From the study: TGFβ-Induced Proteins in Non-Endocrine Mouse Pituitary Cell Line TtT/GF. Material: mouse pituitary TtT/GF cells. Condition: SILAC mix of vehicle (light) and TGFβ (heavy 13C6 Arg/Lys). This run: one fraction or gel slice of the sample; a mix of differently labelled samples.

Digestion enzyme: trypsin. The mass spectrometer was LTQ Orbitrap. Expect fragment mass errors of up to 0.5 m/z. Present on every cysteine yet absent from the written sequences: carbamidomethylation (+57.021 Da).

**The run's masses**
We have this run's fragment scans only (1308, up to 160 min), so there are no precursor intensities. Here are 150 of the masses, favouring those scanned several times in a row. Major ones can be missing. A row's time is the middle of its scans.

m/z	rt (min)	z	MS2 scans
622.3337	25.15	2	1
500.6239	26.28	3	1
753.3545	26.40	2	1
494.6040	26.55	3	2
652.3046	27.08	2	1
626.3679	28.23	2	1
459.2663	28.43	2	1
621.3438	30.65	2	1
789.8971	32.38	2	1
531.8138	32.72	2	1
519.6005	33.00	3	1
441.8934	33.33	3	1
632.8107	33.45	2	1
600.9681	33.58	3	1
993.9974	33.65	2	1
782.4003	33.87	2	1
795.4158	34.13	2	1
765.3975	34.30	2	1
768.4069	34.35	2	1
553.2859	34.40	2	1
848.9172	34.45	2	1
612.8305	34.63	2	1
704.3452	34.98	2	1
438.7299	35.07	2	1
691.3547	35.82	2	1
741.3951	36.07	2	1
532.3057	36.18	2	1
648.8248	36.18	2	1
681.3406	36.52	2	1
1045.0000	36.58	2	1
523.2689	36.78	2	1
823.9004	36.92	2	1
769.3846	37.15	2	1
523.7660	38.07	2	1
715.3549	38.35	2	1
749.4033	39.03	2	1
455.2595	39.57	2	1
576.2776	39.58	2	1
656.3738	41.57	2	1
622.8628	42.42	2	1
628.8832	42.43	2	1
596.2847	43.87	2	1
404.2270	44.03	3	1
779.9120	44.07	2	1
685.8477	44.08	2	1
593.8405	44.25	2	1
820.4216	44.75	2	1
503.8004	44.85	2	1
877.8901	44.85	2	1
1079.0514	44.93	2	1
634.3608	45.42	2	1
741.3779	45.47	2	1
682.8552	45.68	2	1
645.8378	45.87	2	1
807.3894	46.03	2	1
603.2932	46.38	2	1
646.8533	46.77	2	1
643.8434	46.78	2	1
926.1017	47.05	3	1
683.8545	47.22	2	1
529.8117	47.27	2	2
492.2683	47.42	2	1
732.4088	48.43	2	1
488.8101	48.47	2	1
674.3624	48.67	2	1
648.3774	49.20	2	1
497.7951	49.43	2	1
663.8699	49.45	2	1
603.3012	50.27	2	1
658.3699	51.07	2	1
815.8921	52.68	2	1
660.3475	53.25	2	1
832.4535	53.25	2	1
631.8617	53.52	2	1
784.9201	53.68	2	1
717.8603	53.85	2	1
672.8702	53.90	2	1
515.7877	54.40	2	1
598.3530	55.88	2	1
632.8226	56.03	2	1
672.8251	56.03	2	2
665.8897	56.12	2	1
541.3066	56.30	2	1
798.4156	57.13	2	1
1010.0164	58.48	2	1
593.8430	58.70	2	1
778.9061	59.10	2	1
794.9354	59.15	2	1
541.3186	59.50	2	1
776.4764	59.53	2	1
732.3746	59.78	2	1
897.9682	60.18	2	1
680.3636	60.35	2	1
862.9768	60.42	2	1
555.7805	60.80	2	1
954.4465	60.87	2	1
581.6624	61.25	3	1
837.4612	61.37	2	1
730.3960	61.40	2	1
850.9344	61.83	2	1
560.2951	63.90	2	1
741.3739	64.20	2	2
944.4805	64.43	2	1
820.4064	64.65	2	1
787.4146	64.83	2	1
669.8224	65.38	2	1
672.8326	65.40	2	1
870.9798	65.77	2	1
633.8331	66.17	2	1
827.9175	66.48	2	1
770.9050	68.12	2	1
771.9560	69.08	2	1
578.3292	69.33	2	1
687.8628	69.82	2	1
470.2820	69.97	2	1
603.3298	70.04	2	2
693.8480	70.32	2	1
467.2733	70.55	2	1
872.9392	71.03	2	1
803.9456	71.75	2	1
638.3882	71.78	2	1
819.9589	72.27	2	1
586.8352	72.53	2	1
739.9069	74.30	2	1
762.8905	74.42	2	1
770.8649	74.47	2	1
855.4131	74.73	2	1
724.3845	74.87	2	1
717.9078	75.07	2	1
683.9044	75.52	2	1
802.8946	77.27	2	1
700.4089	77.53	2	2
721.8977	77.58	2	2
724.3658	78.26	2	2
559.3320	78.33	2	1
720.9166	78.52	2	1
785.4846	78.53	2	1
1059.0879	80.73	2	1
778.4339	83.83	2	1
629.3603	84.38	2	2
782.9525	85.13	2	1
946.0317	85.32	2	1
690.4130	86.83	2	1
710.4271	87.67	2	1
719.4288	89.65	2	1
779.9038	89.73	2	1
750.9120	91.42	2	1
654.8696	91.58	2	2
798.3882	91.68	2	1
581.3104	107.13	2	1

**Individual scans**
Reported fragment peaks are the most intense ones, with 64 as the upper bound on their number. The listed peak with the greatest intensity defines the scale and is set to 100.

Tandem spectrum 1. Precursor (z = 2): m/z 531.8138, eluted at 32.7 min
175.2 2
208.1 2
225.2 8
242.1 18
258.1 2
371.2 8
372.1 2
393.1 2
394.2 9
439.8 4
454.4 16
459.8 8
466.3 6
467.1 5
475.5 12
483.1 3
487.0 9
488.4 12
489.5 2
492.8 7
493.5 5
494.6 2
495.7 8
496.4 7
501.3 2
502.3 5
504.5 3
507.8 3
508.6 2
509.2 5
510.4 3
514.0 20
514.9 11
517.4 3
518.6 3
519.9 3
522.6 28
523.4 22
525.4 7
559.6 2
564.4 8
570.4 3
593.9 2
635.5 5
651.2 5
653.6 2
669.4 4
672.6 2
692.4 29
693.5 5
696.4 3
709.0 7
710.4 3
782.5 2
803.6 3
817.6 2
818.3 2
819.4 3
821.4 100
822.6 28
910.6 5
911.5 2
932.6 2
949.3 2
Peak assignments: y3 394.2, y4 493.5, y5 564.4, y6 635.5, y7 692.4, y8 821.4, b2 242.1, b3 371.2, b6 570.4, b7 669.4, b8 782.5, b9 910.6, b2-NH3 225.2, y9++ or y4-H2O 475.5, precursor-H2O++ 522.6, b3 iso1 372.1, y4 iso1 494.6, y7 iso1 693.5, b9 iso1 911.5
Best hit: IQEGAAVLQK[Label:13C(6)] - very strong
Protein: ADP-ribosylation factor 4 (Arf4, P61750)

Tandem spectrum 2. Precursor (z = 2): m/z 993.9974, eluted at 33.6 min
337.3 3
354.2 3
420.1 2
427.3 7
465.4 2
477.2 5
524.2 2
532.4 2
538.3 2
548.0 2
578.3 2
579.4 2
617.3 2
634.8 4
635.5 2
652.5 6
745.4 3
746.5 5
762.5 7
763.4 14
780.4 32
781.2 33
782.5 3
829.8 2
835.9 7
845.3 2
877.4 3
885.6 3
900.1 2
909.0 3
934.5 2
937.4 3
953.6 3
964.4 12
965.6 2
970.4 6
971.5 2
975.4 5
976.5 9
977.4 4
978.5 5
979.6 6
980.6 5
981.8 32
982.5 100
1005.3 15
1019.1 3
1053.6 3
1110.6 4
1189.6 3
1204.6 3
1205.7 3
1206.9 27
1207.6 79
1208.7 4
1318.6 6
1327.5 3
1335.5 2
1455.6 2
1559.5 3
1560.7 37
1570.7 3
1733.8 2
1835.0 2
Peak assignments: y4 532.4, y7 885.6, y8 982.5, y9 1053.6, y10 1110.6, y11 1207.6, y14 1560.7, y14++ 781.2, y16++ 909.0, y17++ 937.4, b4 427.3, b5 524.2, b6 652.5, b7 780.4, b8 877.4, b9 934.5, b10 1005.3, b13 1327.5, b14 1455.6, b15 1570.7, b16 1733.8, b17 1835.0, y8-H2O 964.4, y11-H2O 1189.6, y12-NH3 1318.6, b7-H2O 762.5, b7-NH3 763.4, y11 iso1 1208.7
Best hit: IGQQPQQPGAPPQQDYTK[Label:13C(6)] - very strong
Protein: Far upstream element-binding protein 2 (Khsrp, Q3U0V1)

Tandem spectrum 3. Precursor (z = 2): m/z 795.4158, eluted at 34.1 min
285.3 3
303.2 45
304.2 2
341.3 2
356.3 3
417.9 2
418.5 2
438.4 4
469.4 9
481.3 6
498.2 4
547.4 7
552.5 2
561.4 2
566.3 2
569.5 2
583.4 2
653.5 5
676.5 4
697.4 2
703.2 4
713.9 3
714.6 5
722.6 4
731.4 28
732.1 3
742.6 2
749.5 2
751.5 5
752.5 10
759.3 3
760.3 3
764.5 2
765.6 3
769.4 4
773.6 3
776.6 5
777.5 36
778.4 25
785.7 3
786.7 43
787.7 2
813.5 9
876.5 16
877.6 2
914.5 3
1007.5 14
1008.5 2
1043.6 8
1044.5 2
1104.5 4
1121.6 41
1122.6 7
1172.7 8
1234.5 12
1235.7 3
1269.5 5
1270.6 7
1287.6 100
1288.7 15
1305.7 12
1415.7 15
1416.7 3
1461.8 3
Peak assignments: y2 303.2, y4 547.4, y5 676.5, y6 777.5, y7 876.5, y8 1007.5, y9 1121.6, y9++ 561.4, y10 1234.5, y11 1305.7, y11++ 653.5, y13 1461.8, y13++ 731.4, b4 356.3, b5 469.4, b6 583.4, b8 813.5, b9 914.5, b10 1043.6, b11 1172.7, b12 1287.6, b13 1415.7, y6-H2O 759.3, y6-NH3 760.3, y9-NH3 1104.5, b6-NH3 566.3, b7-NH3 697.4, b12-NH3 1270.6, precursor-H2O++ 786.7, y7 iso1 877.6, y8 iso1 1008.5, b10 iso1 1044.5, y9 iso1 1122.6, y10 iso1 1235.7, b12 iso1 1288.7, b13 iso1 1416.7
Best hit: KGVAINMVTEEDKR - very strong
Protein: Eukaryotic initiation factor 4A-I (Eif4a1, P60843)

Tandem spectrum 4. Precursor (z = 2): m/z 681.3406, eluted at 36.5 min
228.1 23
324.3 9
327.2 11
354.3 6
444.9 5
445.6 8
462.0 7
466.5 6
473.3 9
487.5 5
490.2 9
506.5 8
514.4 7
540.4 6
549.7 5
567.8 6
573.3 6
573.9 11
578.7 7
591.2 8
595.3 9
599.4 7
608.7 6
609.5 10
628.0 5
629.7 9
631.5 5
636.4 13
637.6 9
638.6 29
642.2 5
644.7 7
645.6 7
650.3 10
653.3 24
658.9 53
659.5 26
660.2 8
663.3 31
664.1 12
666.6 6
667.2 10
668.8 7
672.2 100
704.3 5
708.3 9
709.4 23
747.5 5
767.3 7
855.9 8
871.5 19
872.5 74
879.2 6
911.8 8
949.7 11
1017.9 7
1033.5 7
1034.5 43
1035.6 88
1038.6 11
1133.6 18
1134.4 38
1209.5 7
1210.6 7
Peak assignments: y3 324.3, y5 466.5, y6 595.3, y7 709.4, y8 872.5, y9 1035.6, y10 1134.4, y10++ 567.8, b2 228.1, b3 327.2, b4 490.2, b5 653.3, b6 767.3, b9 1038.6, b11 1209.5, b4-NH3 473.3, b5-NH3 636.4, precursor-H2O++ 672.2, b11 iso1 1210.6
Best hit: INVYYNEAAGNK[Label:13C(6)] - very strong
Protein: Tubulin beta-2A chain (Tubb2a, Q7TMM9)

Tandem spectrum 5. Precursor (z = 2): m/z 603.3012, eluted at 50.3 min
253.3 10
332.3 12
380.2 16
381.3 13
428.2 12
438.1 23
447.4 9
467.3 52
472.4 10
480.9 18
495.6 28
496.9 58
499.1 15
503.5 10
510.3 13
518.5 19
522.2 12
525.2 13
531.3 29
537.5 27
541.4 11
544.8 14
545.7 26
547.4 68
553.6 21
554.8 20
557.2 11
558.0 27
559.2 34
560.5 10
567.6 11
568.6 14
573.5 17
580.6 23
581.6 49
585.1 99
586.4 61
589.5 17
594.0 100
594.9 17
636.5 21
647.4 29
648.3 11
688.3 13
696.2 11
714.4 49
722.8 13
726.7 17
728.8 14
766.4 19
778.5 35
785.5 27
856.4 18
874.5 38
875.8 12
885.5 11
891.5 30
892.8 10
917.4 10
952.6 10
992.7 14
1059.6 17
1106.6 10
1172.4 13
Peak assignments: y3 332.3, y4 518.5, y5 647.4, y6 778.5, y7 891.5, y8++ 510.3, y9 1106.6, b6 688.3, b7 874.5, b9 1059.6, b5-H2O 541.4, b7-H2O 856.4, precursor-H2O++ 594.0, y5 iso1 648.3
Best hit: VSQLMEWANK - very strong
Protein: Dolichyl-diphosphooligosaccharide--protein glycosyltransferase subunit MAGT1 (Magt1, Q9CQY5)

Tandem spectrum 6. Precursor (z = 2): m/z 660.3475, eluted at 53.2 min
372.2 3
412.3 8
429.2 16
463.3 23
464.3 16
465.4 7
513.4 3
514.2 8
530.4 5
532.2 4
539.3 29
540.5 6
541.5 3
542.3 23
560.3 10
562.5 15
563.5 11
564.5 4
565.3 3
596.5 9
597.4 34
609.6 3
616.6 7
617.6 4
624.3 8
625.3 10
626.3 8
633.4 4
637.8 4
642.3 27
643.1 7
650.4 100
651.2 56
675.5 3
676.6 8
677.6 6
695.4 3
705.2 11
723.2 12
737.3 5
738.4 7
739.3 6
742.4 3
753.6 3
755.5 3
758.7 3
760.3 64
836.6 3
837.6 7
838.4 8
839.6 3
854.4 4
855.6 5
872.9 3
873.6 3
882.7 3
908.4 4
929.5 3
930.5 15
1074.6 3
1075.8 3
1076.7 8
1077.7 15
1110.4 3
Peak assignments: y4 412.3, y6 597.4, y7 760.3, y8 873.6, y9 930.5, y10 1077.7, y10++ 539.3, b5 560.3, b6 723.2, b8 908.4, b10 1110.4, y7-H2O 742.4, y8-H2O 855.6, b3-H2O 372.2, b4-H2O 429.2, b5-H2O 542.3, b6-H2O 705.2, a5 532.2
Best hit: EIFGLYGQTTGK[Label:13C(6)] - very strong
Protein: a variant or close relative of Small COPII coat GTPase SAR1B (Sar1b, Q9CQC9)

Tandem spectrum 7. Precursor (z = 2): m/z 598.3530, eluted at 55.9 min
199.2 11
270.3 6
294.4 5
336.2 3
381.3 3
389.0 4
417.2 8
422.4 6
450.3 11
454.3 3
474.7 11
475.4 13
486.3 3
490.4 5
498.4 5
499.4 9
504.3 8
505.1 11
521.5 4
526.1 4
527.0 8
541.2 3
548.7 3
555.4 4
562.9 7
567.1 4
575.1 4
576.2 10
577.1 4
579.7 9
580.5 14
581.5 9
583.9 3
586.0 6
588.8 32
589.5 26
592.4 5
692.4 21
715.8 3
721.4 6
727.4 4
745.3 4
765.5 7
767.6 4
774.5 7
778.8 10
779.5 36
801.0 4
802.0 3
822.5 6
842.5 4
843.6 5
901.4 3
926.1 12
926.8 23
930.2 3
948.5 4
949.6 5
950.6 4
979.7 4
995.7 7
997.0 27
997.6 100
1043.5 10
Peak assignments: y6 692.4, y7 779.5, y9 997.6, y9++ 499.4, b2 199.2, b3 270.3, b4 417.2, b5 504.3, b10 1043.5, b5-H2O 486.3, precursor-H2O++ 589.5
Best hit: VVAFSPVTELK[Label:13C(6)] - very strong
Protein: ATP-dependent 6-phosphofructokinase, liver type (Pfkl, P12382)

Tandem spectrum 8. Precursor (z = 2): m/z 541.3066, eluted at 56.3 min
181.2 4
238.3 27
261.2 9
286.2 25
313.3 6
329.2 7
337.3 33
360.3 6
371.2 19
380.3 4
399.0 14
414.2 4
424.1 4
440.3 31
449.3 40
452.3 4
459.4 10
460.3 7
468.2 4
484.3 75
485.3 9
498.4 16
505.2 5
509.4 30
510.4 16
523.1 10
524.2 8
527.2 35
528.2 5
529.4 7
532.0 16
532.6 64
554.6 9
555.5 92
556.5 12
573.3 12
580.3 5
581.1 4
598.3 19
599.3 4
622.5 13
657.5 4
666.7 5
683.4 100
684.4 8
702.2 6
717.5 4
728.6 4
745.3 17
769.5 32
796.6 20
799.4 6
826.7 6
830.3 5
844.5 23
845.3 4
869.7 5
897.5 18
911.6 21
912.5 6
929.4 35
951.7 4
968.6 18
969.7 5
Peak assignments: y1 181.2, y2 238.3, y3 337.3, y4 484.3, y5 555.5, y6 683.4, y7 796.6, y8 911.6, y9 968.6, b3 286.2, b5 527.2, b6 598.3, b7 745.3, b8 844.5, y9-NH3 951.7, b6-H2O 580.3, a4 371.2, a7 717.5, y7++ or b4 399.0, precursor-H2O++ 532.6, y4 iso1 485.3, b5 iso1 528.2, y5 iso1 556.5, b6 iso1 599.3, y6 iso1 684.4, b8 iso1 845.3, y8 iso1 912.5, y9 iso1 969.7
Best hit: IGDLQAFVGR[Label:13C(6)] - very strong
Protein: Amino acid transporter heavy chain SLC3A2 (Slc3a2, P10852)

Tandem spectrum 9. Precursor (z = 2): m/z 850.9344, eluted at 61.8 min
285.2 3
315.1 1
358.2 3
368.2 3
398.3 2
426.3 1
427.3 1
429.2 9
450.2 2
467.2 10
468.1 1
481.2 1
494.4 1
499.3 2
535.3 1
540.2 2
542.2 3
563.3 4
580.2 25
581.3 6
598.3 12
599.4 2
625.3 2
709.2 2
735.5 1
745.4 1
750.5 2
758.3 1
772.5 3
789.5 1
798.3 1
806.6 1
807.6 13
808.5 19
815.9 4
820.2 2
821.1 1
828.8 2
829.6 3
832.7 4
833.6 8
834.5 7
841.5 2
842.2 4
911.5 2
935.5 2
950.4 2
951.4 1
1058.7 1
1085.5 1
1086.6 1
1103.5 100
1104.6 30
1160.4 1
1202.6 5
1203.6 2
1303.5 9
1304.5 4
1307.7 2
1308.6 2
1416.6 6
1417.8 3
Peak assignments: y5 625.3, y6 772.5, y7 935.5, y9 1103.5, y10 1202.6, y11 1303.5, y12 1416.6, b3 285.2, b5 499.3, b6 598.3, b6-H2O 580.2, precursor-H2O++ 842.2, b6 iso1 599.4, y9 iso1 1104.6, y10 iso1 1203.6, y11 iso1 1304.5, y12 iso1 1417.8
Best hit: NAVITVPAYFNDSQR[Label:13C(6)] - very strong
Protein: Stress-70 protein, mitochondrial (Hspa9, P38647) (or a close relative)

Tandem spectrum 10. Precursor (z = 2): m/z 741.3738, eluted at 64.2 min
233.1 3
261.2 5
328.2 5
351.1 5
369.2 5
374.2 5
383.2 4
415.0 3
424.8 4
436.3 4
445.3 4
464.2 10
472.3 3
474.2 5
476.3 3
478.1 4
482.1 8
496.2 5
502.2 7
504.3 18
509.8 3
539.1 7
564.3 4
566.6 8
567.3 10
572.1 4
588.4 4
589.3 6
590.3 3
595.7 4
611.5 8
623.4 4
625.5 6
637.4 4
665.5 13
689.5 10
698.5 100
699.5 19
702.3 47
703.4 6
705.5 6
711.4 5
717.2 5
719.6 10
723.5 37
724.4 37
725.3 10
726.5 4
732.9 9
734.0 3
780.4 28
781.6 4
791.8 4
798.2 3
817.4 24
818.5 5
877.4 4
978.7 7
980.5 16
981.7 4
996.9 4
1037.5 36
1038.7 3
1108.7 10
Peak assignments: y4 504.3, y6 702.3, y7 817.4, y8 980.5, y9 1037.5, y10 1108.7, b2 261.2, b3 374.2, b4 445.3, b6 665.5, b7 780.4, b8 877.4, b9 978.7, a2 233.1, y6 iso1 703.4, y7 iso1 818.5, y8 iso1 981.7
Best hit: LFLAGYDPTPTMR - very strong
Protein: Vacuolar protein sorting-associated protein 26A (Vps26a, P40336)

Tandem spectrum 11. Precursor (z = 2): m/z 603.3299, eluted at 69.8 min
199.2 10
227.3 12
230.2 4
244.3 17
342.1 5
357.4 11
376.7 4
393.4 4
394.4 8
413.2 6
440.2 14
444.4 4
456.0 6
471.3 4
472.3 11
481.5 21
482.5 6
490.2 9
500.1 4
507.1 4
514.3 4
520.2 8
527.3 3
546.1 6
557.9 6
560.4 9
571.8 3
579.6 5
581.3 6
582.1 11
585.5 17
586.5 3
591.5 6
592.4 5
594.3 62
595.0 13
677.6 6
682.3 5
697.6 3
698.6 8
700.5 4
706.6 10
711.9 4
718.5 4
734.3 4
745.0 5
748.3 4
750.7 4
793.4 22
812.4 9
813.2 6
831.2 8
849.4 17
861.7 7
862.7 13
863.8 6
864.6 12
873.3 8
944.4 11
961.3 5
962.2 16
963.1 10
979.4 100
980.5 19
Peak assignments: y2 244.3, y3 357.4, y5 706.6, y6 793.4, y7 864.6, y8 979.4, b2 227.3, b7 849.4, y8-H2O++ 481.5, a2 199.2, precursor-H2O++ 594.3, y8 iso1 980.5
Best hit: LLDASWYLPK - very strong
Protein: 3-mercaptopyruvate sulfurtransferase (Mpst, Q99J99)

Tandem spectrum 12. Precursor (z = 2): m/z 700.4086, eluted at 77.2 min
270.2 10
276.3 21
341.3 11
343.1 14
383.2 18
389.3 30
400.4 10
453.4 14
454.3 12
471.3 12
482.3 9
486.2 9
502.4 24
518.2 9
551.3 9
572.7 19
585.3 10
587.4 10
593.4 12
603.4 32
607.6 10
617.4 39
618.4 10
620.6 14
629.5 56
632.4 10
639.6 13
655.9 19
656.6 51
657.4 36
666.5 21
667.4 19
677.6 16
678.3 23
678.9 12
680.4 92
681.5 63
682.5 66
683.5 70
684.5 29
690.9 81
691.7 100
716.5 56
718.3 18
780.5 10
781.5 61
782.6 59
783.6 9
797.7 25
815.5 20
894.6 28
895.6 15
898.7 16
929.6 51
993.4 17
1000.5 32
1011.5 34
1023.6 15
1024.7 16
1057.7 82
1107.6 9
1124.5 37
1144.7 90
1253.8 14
Peak assignments: y2 276.3, y3 389.3, y4 502.4, y5 603.4, y6 716.5, y7 815.5, y8 929.6, y9 1000.5, y10 1057.7, y11 1144.7, y12++ 629.5, b4 343.1, b5 400.4, b6 471.3, b7 585.3, b10 898.7, b11 1011.5, b12 1124.5, b13 1253.8, b6-H2O 453.4, b8-H2O 666.5, b9-NH3 780.5, b12-NH3 1107.6, b9 or y7-H2O 797.7, precursor-H2O++ 691.7
Best hit: AALSGANVLTLIEK - very strong
Protein: Prolow-density lipoprotein receptor-related protein 1 (Lrp1, Q91ZX7)

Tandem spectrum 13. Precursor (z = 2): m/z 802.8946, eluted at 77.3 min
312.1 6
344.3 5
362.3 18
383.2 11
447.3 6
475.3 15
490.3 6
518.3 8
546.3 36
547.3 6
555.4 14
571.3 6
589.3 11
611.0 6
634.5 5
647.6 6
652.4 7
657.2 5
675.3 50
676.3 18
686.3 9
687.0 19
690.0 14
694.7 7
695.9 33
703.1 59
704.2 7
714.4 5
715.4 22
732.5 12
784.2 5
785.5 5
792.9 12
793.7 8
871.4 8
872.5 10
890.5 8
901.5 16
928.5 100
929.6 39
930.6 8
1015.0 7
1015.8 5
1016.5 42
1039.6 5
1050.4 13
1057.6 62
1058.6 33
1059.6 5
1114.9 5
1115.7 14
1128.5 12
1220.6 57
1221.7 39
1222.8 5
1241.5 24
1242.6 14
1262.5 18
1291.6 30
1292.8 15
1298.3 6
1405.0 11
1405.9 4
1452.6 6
Peak assignments: y5 555.4, y6 715.4, y7 901.5, y8 1016.5, y9 1115.7, y11++ 695.9, b4 490.3, b5 589.3, b7 890.5, b8 1050.4, b12 1452.6, y11-H2O++ 687.0, b5-H2O 571.3, b7-H2O 872.5
Best hit: TIQFVDWCPTGFK[Label:13C(6)] - very strong
Protein: Tubulin alpha-1A chain (Tuba1a, P68369) (or a close relative)

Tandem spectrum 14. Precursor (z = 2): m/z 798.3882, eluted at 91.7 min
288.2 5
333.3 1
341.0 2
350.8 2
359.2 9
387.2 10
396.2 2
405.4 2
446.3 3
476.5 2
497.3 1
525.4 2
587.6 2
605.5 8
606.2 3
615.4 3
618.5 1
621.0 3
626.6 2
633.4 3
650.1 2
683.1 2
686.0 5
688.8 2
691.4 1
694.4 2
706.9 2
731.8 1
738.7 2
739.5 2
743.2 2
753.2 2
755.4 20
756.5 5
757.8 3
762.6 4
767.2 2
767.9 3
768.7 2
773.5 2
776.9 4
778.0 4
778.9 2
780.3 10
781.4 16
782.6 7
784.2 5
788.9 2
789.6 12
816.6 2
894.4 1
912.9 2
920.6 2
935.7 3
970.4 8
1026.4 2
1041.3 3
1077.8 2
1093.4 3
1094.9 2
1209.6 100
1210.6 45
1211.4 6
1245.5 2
Peak assignments: y4 446.3, y8 970.4, y11 1209.6, y11++ 605.5, b3 288.2, b4 387.2, b8-H2O 755.4, a4 359.2, precursor-H2O++ 789.6, b8-H2O iso1 756.5, y11 iso1 1210.6
Best hit: MVGVPAAFDMMLTGR - very strong
Protein: Trifunctional enzyme subunit alpha, mitochondrial (Hadha, Q8BMS1)

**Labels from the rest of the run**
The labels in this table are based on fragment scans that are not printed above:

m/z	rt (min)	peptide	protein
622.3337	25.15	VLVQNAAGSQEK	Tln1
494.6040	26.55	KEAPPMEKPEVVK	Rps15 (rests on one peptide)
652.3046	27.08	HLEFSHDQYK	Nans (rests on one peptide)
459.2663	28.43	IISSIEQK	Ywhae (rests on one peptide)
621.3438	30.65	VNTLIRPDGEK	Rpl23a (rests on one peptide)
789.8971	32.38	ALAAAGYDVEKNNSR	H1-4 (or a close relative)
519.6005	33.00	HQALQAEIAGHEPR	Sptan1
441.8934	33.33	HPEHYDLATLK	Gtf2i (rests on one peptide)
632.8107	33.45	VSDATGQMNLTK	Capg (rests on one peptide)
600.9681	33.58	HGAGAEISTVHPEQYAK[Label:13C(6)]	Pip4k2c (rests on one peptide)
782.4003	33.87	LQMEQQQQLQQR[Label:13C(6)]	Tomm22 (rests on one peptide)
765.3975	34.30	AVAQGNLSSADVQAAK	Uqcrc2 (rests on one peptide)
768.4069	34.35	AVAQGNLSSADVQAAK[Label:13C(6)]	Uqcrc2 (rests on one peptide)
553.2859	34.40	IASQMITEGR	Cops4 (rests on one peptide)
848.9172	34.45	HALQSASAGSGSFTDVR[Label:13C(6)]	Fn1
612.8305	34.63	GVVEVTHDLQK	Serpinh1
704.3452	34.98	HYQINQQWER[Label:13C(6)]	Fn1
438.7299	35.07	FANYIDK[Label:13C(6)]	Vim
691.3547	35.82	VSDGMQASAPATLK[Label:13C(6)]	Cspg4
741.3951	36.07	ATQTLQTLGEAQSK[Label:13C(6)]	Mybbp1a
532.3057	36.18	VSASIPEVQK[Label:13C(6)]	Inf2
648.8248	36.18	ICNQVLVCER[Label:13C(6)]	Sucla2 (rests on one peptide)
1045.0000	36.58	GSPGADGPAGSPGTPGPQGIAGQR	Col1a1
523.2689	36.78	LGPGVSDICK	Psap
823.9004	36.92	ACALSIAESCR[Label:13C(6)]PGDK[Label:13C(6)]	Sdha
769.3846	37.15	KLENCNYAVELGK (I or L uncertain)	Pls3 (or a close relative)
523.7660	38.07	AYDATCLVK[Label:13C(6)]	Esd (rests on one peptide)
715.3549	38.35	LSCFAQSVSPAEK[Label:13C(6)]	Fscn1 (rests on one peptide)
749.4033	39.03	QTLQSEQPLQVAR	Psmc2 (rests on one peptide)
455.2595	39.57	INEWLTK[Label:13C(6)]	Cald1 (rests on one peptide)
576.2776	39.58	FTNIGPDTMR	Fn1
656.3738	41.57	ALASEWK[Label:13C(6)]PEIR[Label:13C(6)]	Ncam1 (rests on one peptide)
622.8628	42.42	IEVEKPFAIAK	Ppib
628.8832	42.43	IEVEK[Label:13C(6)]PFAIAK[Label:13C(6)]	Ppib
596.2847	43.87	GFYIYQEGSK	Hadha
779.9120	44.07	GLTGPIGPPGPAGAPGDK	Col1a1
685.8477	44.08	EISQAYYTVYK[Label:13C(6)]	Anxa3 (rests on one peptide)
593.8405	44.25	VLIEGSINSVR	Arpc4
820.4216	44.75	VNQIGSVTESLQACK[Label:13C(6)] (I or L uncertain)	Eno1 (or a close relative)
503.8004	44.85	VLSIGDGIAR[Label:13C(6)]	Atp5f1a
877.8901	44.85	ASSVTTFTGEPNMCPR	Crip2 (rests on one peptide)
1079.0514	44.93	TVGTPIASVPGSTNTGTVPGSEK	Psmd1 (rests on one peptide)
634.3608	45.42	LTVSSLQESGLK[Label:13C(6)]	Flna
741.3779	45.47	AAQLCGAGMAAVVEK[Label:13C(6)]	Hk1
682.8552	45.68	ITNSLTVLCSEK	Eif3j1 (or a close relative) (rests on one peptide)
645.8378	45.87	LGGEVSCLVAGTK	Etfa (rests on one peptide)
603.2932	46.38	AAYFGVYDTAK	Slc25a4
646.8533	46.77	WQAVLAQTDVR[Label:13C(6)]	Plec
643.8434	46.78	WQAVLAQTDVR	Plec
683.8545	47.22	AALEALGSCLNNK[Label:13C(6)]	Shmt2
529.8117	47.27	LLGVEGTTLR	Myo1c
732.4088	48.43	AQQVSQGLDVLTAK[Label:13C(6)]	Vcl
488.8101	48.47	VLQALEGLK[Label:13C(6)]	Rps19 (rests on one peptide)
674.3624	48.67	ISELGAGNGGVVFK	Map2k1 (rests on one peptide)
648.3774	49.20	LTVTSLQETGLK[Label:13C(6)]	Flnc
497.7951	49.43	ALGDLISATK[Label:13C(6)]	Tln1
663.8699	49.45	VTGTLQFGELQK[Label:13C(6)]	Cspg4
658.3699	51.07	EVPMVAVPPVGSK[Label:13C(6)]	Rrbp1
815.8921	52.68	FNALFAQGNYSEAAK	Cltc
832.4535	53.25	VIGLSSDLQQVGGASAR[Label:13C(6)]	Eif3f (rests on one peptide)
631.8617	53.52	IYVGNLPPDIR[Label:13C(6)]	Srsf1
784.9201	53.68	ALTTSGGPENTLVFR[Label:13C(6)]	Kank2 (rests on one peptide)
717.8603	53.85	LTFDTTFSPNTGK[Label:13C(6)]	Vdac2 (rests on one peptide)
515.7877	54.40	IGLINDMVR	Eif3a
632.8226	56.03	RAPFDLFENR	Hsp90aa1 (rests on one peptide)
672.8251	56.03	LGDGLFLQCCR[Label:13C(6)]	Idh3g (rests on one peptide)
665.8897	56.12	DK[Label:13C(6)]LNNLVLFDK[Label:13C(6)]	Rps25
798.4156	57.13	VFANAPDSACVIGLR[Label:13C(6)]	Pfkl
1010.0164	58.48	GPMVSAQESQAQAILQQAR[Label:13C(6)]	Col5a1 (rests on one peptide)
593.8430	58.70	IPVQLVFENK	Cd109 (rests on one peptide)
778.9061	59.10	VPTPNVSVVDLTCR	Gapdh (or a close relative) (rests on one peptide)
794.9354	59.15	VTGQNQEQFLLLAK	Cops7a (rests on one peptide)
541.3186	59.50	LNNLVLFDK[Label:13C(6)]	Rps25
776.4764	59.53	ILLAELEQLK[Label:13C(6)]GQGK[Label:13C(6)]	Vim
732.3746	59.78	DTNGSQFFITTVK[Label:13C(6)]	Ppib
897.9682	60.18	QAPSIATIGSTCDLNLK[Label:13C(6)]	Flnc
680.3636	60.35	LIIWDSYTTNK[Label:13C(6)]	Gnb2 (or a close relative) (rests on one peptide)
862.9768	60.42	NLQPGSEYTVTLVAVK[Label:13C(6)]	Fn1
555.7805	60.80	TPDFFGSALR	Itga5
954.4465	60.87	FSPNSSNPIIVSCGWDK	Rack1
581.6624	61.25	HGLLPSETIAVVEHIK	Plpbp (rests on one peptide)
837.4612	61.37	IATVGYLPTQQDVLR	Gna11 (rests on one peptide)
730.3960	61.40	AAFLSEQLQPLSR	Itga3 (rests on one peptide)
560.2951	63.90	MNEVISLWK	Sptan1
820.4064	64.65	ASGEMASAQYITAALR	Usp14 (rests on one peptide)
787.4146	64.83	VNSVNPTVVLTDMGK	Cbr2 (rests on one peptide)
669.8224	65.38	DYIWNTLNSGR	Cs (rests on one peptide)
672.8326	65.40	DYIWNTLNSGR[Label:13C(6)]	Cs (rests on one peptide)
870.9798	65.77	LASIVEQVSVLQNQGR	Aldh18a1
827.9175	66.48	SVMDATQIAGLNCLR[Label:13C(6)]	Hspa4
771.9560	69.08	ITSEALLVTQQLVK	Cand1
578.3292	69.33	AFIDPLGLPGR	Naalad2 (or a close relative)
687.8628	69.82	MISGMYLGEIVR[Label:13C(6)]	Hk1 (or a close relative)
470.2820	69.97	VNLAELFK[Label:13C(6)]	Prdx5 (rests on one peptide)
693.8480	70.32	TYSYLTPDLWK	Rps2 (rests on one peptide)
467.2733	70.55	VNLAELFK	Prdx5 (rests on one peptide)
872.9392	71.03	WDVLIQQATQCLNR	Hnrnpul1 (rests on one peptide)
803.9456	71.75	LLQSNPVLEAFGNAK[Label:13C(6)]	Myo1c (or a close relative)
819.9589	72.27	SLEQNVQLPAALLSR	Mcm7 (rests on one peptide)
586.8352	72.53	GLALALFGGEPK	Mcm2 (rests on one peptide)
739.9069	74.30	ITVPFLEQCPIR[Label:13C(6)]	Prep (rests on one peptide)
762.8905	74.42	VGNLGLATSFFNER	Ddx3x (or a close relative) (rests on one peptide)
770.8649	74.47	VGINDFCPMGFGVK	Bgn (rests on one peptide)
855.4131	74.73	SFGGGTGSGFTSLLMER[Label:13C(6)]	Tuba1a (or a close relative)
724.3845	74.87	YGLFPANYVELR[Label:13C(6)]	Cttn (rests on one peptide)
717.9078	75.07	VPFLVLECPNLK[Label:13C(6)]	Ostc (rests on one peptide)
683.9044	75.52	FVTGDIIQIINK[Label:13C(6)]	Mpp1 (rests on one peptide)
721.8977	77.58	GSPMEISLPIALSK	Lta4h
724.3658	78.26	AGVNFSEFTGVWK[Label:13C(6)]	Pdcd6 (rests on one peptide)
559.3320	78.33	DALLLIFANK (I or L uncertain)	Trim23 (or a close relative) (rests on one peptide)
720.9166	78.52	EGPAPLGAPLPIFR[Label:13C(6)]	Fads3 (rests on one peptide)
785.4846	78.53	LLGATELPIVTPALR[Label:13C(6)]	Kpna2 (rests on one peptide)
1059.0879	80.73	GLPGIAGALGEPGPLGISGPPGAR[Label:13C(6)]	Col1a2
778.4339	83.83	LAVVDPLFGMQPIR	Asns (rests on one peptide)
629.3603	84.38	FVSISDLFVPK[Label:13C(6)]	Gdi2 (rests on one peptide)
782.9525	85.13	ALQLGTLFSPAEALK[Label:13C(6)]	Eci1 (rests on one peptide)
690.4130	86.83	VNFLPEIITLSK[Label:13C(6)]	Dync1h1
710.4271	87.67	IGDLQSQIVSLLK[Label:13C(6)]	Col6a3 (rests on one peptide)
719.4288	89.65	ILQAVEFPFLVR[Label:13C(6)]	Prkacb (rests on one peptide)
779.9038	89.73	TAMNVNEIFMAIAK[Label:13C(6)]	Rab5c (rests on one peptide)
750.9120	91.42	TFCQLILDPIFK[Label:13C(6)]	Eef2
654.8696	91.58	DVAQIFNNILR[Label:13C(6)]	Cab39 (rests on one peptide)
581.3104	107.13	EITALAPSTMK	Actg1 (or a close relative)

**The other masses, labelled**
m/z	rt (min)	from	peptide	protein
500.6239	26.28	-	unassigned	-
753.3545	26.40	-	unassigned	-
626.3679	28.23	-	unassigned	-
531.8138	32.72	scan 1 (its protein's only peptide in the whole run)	IQEGAAVLQK[Label:13C(6)]	Arf4 (rests on one peptide)
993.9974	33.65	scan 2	IGQQPQQPGAPPQQDYTK[Label:13C(6)]	Khsrp
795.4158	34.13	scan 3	KGVAINMVTEEDKR	Eif4a1
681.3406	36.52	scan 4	INVYYNEAAGNK[Label:13C(6)]	Tubb2a
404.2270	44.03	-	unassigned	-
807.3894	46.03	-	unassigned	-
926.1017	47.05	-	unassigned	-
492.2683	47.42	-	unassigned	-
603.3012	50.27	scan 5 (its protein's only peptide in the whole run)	VSQLMEWANK	Magt1 (rests on one peptide)
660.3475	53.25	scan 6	EIFGLYGQTTGK[Label:13C(6)]	a variant or close relative of Sar1b
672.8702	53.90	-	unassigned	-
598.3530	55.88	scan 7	VVAFSPVTELK[Label:13C(6)]	Pfkl
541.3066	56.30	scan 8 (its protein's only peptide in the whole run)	IGDLQAFVGR[Label:13C(6)]	Slc3a2 (rests on one peptide)
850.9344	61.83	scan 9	NAVITVPAYFNDSQR[Label:13C(6)]	Hspa9 (or a close relative)
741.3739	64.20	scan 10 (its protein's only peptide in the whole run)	LFLAGYDPTPTMR	Vps26a (rests on one peptide)
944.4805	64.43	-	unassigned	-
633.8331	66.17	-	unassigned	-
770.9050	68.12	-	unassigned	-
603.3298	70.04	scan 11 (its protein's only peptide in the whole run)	LLDASWYLPK	Mpst (rests on one peptide)
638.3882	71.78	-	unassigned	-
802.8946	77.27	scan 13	TIQFVDWCPTGFK[Label:13C(6)]	Tuba1a (or a close relative)
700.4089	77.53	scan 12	AALSGANVLTLIEK	Lrp1
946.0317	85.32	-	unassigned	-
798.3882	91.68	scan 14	MVGVPAAFDMMLTGR	Hadha

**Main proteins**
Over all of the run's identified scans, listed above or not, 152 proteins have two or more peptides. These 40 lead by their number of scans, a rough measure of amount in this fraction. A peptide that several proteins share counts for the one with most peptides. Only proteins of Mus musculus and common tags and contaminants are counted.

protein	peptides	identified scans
Histone H4 (H4c1, P62806)	3	52
Plectin (Plec, Q9QXS1)	19	31
Filamin-A (Flna, Q8BTM8)	12	20
AHNAK nucleoprotein (Ahnak, E9Q616)	9	13
Talin-1 (Tln1, P26039)	9	12
Filamin-B (Flnb, Q80X90)	8	12
Collagen alpha-2(I) chain (Col1a2, Q01149)	8	12
Fibronectin (Fn1, P11276)	8	12
Collagen alpha-1(I) chain (Col1a1, P11087)	6	11
Moesin (Msn, P26041)	5	11
Phosphoglycerate kinase 1 (Pgk1, P09411)	4	10
Elongation factor 2 (Eef2, P58252)	5	8
Vinculin (Vcl, Q64727)	5	7
ATP synthase F(1) complex catalytic subunit beta, mitochondrial (Atp5f1b, P56480)	5	7
Spectrin alpha chain, non-erythrocytic 1 (Sptan1, P16546)	5	7
ATP-dependent 6-phosphofructokinase, liver type (Pfkl, P12382)	4	6
Valine--tRNA ligase (Vars1, Q9Z1Q9)	4	6
Small ribosomal subunit protein eS25 (Rps25, P62852)	3	6
Elongation factor 1-delta (Eef1d, P57776)	3	6
Unconventional myosin-Ic (Myo1c, Q9WTI7)	3	6
Basement membrane-specific heparan sulfate proteoglycan core protein (Hspg2, Q05793)	3	6
Alpha-enolase (Eno1, P17182)	2	6
Cytoplasmic dynein 1 heavy chain 1 (Dync1h1, Q9JHU4)	4	5
Stress-70 protein, mitochondrial (Hspa9, P38647)	4	5
Filamin-C (Flnc, Q8VHX6)	4	5
Tubulin alpha-1A chain (Tuba1a, P68369) (or a close relative)	4	5
Keratin, type II cytoskeletal 1 (KRT1, P04264, Homo sapiens), a common contaminant	4	5
Prelamin-A/C (Lmna, P48678)	3	5
ATP-dependent RNA helicase A (Dhx9, O70133)	3	5
Heat shock protein HSP 90-beta (Hsp90ab1, P11499)	3	5
Tubulin beta-2A chain (Tubb2a, Q7TMM9)	3	5
Heterogeneous nuclear ribonucleoprotein M (Hnrnpm, Q9D0E1)	3	5
Ras GTPase-activating-like protein IQGAP1 (Iqgap1, Q9JKF1)	3	5
Vimentin (Vim, P20152)	3	5
Monofunctional C1-tetrahydrofolate synthase, mitochondrial (Mthfd1l, Q3V3R1)	3	5
Myb-binding protein 1A (Mybbp1a, Q7TPV4)	3	5
Serpin H1 (Serpinh1, P19324)	3	5
Chondroitin sulfate proteoglycan 4 (Cspg4, Q8VHY0)	3	5
Far upstream element-binding protein 2 (Khsrp, Q3U0V1)	3	5
Ribosome-binding protein 1 (Rrbp1, Q99PL5)	3	5